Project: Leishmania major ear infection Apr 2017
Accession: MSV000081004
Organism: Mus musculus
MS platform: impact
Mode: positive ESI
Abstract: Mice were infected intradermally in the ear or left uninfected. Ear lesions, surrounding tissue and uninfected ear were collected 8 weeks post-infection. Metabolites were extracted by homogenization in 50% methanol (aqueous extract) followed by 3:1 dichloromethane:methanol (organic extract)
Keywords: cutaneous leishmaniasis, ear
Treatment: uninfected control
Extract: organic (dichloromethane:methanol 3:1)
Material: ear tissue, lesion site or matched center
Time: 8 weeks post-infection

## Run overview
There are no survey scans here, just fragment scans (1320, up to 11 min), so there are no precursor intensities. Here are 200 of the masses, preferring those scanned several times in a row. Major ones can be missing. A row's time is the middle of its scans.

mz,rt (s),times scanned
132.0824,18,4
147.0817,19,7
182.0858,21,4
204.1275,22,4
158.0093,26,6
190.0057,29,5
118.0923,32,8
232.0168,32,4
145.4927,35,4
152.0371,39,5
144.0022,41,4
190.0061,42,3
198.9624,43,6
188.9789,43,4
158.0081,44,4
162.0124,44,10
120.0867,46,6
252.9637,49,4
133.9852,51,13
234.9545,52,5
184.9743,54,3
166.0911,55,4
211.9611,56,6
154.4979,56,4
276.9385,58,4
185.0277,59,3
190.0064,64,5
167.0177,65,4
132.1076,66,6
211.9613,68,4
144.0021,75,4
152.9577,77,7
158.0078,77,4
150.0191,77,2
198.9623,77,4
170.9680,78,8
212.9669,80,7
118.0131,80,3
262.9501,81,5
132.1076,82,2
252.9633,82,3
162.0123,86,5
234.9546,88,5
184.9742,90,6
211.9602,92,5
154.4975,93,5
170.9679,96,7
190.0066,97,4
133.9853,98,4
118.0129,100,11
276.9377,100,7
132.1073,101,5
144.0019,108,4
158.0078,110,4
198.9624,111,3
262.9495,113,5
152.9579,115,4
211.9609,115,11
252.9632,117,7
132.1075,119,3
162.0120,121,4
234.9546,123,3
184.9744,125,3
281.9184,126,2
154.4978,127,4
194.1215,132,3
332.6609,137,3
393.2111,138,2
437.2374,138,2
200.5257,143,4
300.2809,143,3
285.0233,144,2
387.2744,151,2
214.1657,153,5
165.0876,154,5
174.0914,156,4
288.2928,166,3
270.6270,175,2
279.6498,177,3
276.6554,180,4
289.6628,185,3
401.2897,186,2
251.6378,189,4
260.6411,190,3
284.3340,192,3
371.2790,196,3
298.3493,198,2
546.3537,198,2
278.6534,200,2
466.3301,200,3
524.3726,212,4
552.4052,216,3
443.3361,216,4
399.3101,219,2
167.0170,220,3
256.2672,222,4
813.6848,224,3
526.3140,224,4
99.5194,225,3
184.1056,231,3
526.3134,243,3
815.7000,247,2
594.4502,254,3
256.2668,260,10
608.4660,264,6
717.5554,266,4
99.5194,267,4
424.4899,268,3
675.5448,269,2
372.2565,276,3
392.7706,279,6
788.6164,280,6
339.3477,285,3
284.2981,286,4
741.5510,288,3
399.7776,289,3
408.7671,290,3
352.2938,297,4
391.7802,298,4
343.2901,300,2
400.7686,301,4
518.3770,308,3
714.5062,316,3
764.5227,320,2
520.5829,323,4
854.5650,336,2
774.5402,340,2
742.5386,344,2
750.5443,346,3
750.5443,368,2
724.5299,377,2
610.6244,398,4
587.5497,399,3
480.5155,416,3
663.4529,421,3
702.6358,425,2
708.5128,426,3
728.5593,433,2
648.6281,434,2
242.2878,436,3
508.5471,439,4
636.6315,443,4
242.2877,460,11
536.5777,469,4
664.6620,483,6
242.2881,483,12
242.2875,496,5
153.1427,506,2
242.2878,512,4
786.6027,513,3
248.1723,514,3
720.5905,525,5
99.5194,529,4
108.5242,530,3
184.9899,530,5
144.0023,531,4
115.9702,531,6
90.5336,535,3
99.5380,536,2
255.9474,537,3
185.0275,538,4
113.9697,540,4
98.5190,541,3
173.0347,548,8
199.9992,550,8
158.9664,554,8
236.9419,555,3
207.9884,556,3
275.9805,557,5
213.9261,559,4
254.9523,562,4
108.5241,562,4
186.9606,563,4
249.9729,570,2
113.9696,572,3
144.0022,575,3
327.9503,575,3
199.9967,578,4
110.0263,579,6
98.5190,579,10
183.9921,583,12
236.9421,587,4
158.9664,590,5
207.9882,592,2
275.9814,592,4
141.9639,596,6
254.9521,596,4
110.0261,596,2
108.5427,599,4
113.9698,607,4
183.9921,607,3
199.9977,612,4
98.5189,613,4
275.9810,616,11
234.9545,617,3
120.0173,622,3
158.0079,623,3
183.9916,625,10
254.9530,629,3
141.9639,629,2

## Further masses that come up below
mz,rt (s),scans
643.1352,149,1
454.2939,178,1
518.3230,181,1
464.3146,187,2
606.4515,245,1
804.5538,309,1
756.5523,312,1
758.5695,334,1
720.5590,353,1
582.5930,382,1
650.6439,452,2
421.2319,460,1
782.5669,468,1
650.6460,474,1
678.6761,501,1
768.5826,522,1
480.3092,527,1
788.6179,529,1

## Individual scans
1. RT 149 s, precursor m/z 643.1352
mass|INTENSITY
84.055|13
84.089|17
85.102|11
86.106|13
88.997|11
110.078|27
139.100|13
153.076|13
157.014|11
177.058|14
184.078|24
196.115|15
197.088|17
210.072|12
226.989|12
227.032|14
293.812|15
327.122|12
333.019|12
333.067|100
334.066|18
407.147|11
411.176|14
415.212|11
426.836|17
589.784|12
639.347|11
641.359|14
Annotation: Tentatively Sulfadimethoxine, COc1cc(NS(=O)(=O)c2ccc(N)cc2)nc(OC)n1 (C12H14N4O4S, [2M+Na]+). Another ion of the same compound would help confirm this. Estimated probability 0.69.
Peak formulas, by exact mass:
  85.102 C6H13+
  177.058 C7H13O3S+

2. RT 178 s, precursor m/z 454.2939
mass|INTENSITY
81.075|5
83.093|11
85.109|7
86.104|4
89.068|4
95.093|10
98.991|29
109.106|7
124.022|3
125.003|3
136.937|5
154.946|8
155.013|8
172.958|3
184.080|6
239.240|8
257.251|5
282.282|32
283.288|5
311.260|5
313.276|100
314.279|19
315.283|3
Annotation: Fragments are those of a lysophosphatidylethanolamine. Mass fits LPE 16:0, C21H44NO7P, as [M+H]+. The spectrum gives chain length, not branching or attachment site.
Peak formulas, by exact mass:
  239.240 C16H31O+
  257.251 C16H33O2+
  282.282 C18H36NO+
  311.260 C19H35O3+
  313.276 C19H37O3+

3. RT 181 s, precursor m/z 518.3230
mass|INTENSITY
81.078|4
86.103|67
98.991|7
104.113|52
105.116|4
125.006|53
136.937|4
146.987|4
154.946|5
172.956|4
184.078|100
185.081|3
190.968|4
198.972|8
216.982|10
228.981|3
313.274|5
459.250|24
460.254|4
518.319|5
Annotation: Tentatively the lipid LPC 18:3 (C26H48NO7P, [M+H]+). Some main peaks are unassigned, so the spectrum may be mixed.

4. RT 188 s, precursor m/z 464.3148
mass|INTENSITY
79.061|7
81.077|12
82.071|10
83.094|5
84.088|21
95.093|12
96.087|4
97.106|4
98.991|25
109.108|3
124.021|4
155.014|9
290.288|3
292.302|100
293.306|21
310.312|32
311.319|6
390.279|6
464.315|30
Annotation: Likely the lipid LPE O-18:2 (C23H46NO6P, [M+H]+). Estimated probability 0.80.
Peak formulas, by exact mass:
  292.302 C20H38N+
  310.312 C20H40NO+
  390.279 C20H41NO4P+
  464.315 C23H47NO6P+ (precursor)

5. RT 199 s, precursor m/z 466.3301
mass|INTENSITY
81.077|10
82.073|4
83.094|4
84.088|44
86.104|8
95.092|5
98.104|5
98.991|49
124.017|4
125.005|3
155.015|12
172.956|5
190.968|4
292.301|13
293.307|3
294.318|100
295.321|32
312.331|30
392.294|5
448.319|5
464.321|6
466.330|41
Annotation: Tentatively the lipid LPE O-18:1 (C23H48NO6P, [M+H]+).

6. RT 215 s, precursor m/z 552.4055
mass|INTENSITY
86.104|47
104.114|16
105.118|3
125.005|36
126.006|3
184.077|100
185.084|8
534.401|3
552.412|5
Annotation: Likely the lipid LPC 20:0 or its isomer PC O-20:0 (C28H58NO7P, [M+H]+). Estimated probability 0.77.
Peak formulas, by exact mass:
  184.077 C12H10NO+

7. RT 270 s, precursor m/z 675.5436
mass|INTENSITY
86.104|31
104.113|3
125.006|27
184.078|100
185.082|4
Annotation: [M+H]+ of SM 32:1;O2, C37H75N2O6P. A better scan would help confirm this. Estimated probability 0.92.
Peak formulas, by exact mass:
  184.078 C12H10NO+

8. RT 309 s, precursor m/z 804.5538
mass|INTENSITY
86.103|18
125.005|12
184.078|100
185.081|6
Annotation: [M+H]+ of PC 38:7, C46H78NO8P. Estimated probability 0.98.
Peak formulas, by exact mass:
  184.078 C12H10NO+

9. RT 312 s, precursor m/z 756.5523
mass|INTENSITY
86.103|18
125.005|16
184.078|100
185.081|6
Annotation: Likely the lipid PC 34:3 (C42H78NO8P, [M+H]+). A better scan would help confirm this. Estimated probability 0.70.
Peak formulas, by exact mass:
  184.078 C12H10NO+

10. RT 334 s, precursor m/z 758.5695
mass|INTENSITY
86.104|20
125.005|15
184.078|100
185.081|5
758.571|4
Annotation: Tentatively the lipid PC 34:2 (C42H80NO8P, [M+H]+). Estimated probability 0.53.
Peak formulas, by exact mass:
  184.078 C12H10NO+
  758.571 C42H81NO8P+ (precursor)

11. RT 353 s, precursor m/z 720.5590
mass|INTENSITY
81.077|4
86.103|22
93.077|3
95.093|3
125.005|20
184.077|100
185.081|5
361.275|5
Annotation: Tentatively the lipid PC 31:0 (C39H78NO8P, [M+H]+). A better scan would help confirm this. Estimated probability 0.61.
Peak formulas, by exact mass:
  184.077 C12H10NO+
  361.275 C23H37O3+

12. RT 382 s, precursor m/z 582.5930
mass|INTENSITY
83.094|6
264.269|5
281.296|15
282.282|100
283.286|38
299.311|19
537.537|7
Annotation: Tentatively N-[2-(hexadecanoylamino)ethyl]octadecanamide, CCCCCCCCCCCCCCCCCC(=O)NCCNC(=O)CCCCCCCCCCCCCCC or a related isomer (C36H72N2O2, [M+NH4]+). A better scan would help confirm this. Estimated probability 0.67.
Peak formulas, by exact mass:
  264.269 C18H34N+
  281.296 C18H37N2+
  282.282 C18H36NO+
  537.537 C34H69N2O2+

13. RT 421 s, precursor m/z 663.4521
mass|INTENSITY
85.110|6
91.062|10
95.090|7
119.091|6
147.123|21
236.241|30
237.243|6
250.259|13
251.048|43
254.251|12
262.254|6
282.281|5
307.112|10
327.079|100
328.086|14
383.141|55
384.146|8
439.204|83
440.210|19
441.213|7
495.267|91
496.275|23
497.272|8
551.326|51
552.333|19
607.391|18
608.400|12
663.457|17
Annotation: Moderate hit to Tris(2,4-di-tert-butylphenyl)phosphate, CC(C)(C)c1ccc(OP(=O)(Oc2ccc(C(C)(C)C)cc2C(C)(C)C)Oc2ccc(C(C)(C)C)cc2C(C)(C)C)c(C(C)(C)C)c1; C42H63O4P as [M+H]+. The formula is firmer than the structure.
Peak formulas, by exact mass:
  383.141 C22H24O4P+
  439.204 C26H32O4P+
  495.267 C30H40O4P+
  607.391 C38H56O4P+
  663.457 C42H64O4P+ (precursor)

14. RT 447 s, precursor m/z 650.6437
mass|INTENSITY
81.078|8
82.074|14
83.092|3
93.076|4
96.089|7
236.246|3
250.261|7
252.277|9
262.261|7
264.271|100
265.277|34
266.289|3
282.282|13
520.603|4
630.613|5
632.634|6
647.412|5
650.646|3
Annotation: [M+H]+ of Cer 18:1;O2/24:0, C42H83NO3 (rule-based lipid annotation).
Peak formulas, by exact mass:
  264.271 C18H34N+
  282.282 C18H36NO+
  632.634 C42H82NO2+
  650.646 C42H84NO3+ (precursor)

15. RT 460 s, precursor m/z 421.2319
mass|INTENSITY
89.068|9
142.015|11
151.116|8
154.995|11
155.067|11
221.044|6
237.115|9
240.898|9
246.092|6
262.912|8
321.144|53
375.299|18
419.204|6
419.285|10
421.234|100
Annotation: Tentatively Tri(butoxyethyl)phosphate, CCCCOCCOP(=O)(OCCOCCCC)OCCOCCCC or a related isomer (C18H39O7P, [M+Na]+).

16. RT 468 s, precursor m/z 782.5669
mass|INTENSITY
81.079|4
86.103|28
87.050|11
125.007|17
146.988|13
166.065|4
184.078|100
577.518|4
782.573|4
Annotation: [M+H]+ of PC 36:4, C44H80NO8P. Estimated probability 1.00.
Peak formulas, by exact mass:
  184.078 C12H10NO+
  782.573 C44H81NO8P+ (precursor)

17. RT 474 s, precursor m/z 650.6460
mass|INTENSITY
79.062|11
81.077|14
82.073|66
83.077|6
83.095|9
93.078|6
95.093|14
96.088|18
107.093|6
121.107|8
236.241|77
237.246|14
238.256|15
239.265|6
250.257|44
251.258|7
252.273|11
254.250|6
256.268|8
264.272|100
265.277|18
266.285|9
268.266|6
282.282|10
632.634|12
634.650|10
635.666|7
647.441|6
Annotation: ceramide; Cer 42:1;O2; C42H83NO3; [M+H]+.
Peak formulas, by exact mass:
  238.256 C16H32N+
  254.250 C16H32NO+
  264.272 C18H34N+
  266.285 C18H36N+
  268.266 C17H34NO+
  282.282 C18H36NO+
  632.634 C42H82NO2+

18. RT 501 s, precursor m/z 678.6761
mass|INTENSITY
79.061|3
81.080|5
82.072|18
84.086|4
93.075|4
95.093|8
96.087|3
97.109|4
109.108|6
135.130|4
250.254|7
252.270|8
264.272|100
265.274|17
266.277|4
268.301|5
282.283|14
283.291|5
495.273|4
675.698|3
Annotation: ceramide; Cer 18:1;O2/26:0; C44H87NO3; [M+H]+.
Peak formulas, by exact mass:
  250.254 C17H32N+
  252.270 C17H34N+
  268.301 C18H38N+
  282.283 C18H36NO+

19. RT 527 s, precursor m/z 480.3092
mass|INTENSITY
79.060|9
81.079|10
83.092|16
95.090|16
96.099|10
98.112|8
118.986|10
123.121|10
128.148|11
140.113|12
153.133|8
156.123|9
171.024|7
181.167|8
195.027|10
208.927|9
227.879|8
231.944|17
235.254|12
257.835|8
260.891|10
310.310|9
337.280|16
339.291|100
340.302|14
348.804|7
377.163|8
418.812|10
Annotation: Fragments are those of a lysophosphatidylethanolamine. Mass fits LPE 18:1, C23H46NO7P, as [M+H]+. The chain is known only by its carbons and double bonds.
Peak formulas, by exact mass:
  310.310 C20H40NO+
  339.291 C21H39O3+

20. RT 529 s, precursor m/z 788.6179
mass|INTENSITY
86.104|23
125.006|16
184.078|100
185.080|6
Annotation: Likely the lipid PC 36:1 (C44H86NO8P, [M+H]+). Estimated probability 0.89.
Peak formulas, by exact mass:
  184.078 C12H10NO+

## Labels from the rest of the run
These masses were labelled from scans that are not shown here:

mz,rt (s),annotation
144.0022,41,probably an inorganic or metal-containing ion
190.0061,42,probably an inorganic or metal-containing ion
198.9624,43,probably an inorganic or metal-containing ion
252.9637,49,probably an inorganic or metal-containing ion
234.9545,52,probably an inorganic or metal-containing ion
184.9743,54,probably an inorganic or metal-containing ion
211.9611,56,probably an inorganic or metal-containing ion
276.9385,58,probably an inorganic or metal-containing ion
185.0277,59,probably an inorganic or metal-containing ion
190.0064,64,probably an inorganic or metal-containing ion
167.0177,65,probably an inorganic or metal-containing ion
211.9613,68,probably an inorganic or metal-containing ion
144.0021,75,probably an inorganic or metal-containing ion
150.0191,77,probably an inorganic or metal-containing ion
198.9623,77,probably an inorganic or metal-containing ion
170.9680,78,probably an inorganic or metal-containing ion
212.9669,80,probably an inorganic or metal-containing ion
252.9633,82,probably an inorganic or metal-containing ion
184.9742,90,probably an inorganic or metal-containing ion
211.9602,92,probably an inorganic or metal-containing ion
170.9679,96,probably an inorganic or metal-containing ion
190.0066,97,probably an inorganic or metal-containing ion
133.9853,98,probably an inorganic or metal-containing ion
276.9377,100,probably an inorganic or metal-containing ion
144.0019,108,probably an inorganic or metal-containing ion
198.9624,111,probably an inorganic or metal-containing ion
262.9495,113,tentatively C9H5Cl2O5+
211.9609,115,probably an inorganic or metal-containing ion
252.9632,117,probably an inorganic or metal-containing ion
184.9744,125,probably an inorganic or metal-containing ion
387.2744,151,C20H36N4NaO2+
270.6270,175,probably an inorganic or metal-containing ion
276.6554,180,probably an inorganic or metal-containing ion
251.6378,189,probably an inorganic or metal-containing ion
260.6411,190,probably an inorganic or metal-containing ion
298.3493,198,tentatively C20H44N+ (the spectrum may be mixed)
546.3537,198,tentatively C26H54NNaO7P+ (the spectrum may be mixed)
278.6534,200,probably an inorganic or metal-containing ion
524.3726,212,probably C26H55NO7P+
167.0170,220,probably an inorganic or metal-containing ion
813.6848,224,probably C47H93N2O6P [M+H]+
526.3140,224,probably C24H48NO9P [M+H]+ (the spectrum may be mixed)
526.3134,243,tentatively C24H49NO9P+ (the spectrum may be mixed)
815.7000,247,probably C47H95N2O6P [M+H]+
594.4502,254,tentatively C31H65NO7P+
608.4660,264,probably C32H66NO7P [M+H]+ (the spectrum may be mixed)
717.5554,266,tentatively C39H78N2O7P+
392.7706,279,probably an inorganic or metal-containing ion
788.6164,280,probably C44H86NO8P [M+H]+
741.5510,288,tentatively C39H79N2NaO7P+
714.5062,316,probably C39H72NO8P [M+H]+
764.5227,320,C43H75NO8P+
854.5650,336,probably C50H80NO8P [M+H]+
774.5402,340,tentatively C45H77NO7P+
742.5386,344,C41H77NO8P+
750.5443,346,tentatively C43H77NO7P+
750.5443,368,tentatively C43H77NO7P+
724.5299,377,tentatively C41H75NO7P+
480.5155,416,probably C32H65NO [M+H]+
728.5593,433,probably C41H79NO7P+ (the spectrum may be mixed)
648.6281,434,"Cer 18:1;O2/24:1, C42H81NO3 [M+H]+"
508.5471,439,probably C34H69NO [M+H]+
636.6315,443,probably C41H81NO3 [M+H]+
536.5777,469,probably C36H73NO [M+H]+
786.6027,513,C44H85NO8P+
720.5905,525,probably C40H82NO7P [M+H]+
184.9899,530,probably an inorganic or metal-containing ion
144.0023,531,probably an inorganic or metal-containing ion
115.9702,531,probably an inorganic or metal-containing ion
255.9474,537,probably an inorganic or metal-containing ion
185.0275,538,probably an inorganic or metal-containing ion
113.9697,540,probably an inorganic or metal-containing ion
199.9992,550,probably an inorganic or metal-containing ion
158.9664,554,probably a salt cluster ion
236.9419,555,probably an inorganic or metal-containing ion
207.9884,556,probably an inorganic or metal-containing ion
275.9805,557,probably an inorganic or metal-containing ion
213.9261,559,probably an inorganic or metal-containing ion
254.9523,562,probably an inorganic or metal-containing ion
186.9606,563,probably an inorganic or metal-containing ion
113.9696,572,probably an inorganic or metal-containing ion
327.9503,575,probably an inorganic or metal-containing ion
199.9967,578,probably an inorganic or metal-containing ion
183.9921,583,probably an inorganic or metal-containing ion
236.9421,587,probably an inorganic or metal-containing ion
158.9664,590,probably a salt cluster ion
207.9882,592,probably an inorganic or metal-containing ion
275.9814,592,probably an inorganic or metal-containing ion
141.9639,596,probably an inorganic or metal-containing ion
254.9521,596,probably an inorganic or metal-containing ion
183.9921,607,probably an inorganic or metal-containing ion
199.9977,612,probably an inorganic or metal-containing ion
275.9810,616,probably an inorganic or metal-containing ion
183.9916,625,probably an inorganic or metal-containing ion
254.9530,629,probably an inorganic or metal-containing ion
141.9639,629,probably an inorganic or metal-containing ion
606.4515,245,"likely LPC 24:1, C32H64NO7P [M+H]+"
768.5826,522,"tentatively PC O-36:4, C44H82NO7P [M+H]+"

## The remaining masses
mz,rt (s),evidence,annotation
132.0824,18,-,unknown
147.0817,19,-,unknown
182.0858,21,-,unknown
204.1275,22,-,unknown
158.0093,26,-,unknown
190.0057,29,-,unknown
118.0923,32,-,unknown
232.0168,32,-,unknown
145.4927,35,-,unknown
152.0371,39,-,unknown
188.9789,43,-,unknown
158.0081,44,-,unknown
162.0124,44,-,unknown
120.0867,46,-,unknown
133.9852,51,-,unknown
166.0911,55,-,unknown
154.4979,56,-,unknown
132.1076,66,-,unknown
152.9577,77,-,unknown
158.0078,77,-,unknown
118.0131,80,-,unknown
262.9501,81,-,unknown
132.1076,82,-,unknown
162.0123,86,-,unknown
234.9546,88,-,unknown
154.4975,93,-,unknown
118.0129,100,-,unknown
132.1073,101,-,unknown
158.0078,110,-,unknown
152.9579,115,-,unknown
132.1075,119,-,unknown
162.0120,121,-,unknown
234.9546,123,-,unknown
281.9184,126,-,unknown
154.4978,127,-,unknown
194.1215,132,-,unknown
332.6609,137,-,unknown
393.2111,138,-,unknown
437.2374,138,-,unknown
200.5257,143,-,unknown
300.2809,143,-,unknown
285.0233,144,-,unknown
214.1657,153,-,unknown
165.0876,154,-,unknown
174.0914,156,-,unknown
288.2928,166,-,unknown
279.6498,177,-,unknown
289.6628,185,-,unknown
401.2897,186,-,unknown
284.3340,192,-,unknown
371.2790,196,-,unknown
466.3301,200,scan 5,"tentatively LPE O-18:1, C23H48NO6P [M+H]+"
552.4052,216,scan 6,"likely LPC 20:0 or its isomer PC O-20:0, C28H58NO7P [M+H]+"
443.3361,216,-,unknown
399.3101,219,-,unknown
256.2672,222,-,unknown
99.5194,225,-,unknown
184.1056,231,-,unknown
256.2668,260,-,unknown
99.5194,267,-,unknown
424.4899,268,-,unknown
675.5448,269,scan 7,"likely SM 32:1;O2, C37H75N2O6P [M+H]+"
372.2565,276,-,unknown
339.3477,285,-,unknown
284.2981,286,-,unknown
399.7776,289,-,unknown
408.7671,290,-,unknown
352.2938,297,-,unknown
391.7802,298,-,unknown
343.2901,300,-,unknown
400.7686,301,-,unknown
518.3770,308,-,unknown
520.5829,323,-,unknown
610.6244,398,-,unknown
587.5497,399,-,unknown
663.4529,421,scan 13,"tentatively Tris(2,4-di-tert-butylphenyl)phosphate or an isomer, C42H63O4P [M+H]+, usually a lab contaminant"
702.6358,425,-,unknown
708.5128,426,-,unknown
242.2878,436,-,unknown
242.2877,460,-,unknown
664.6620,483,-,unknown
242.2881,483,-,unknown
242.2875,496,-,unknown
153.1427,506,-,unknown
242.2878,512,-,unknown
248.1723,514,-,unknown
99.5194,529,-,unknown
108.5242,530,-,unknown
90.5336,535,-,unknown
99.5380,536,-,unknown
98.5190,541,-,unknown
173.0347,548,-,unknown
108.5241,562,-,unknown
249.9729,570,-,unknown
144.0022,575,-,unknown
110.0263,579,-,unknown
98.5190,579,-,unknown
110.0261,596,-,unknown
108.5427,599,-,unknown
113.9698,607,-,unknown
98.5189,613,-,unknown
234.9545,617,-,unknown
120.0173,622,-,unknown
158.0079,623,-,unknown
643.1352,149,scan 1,"tentatively Sulfadimethoxine, C12H14N4O4S [2M+Na]+, often an added standard"
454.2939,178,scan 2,"LPE 16:0, C21H44NO7P [M+H]+"
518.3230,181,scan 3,"tentatively LPC 18:3, C26H48NO7P [M+H]+ (the spectrum may be mixed)"
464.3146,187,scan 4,"likely LPE O-18:2, C23H46NO6P [M+H]+"
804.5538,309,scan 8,"PC 38:7, C46H78NO8P [M+H]+"
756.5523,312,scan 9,"likely PC 34:3, C42H78NO8P [M+H]+"
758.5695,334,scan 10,"tentatively PC 34:2, C42H80NO8P [M+H]+"
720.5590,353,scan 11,"tentatively PC 31:0, C39H78NO8P [M+H]+"
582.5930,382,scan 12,"tentatively N-[2-(hexadecanoylamino)ethyl]octadecanamide or an isomer, C36H72N2O2 [M+NH4]+, usually a lab contaminant"
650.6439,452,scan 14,"Cer 18:1;O2/24:0, C42H83NO3 [M+H]+"
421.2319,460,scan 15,"tentatively Tri(butoxyethyl)phosphate or an isomer, C18H39O7P [M+Na]+, usually a lab contaminant"
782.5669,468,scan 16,"PC 36:4, C44H80NO8P [M+H]+"
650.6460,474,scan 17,"Cer 42:1;O2, C42H83NO3 [M+H]+"
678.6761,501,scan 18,"Cer 18:1;O2/26:0, C44H87NO3 [M+H]+"
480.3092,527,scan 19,"LPE 18:1, C23H46NO7P [M+H]+"
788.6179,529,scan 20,"likely PC 36:1, C44H86NO8P [M+H]+"

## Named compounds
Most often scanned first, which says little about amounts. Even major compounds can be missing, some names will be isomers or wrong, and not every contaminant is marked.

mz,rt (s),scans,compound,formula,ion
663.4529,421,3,"tentatively Tris(2,4-di-tert-butylphenyl)phosphate or an isomer, usually a lab contaminant",C42H63O4P,[M+H]+
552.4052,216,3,likely LPC 20:0 or its isomer PC O-20:0,C28H58NO7P,[M+H]+
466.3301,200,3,tentatively LPE O-18:1,C23H48NO6P,[M+H]+
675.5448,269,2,likely SM 32:1;O2,C37H75N2O6P,[M+H]+
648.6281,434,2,Cer 18:1;O2/24:1,C42H81NO3,[M+H]+
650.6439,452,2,Cer 18:1;O2/24:0,C42H83NO3,[M+H]+
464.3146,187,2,likely LPE O-18:2,C23H46NO6P,[M+H]+
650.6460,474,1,Cer 42:1;O2,C42H83NO3,[M+H]+
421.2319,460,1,"tentatively Tri(butoxyethyl)phosphate or an isomer, usually a lab contaminant",C18H39O7P,[M+Na]+
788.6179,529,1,likely PC 36:1,C44H86NO8P,[M+H]+
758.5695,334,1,tentatively PC 34:2,C42H80NO8P,[M+H]+
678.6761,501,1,Cer 18:1;O2/26:0,C44H87NO3,[M+H]+
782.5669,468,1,PC 36:4,C44H80NO8P,[M+H]+
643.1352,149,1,"tentatively Sulfadimethoxine, often an added standard",C12H14N4O4S,[2M+Na]+
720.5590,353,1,tentatively PC 31:0,C39H78NO8P,[M+H]+
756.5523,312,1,likely PC 34:3,C42H78NO8P,[M+H]+
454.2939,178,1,LPE 16:0,C21H44NO7P,[M+H]+
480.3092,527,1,LPE 18:1,C23H46NO7P,[M+H]+
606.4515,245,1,likely LPC 24:1,C32H64NO7P,[M+H]+
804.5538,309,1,PC 38:7,C46H78NO8P,[M+H]+
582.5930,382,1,"tentatively N-[2-(hexadecanoylamino)ethyl]octadecanamide or an isomer, usually a lab contaminant",C36H72N2O2,[M+NH4]+
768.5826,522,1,tentatively PC O-36:4,C44H82NO7P,[M+H]+
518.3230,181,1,tentatively LPC 18:3 (the spectrum may be mixed),C26H48NO7P,[M+H]+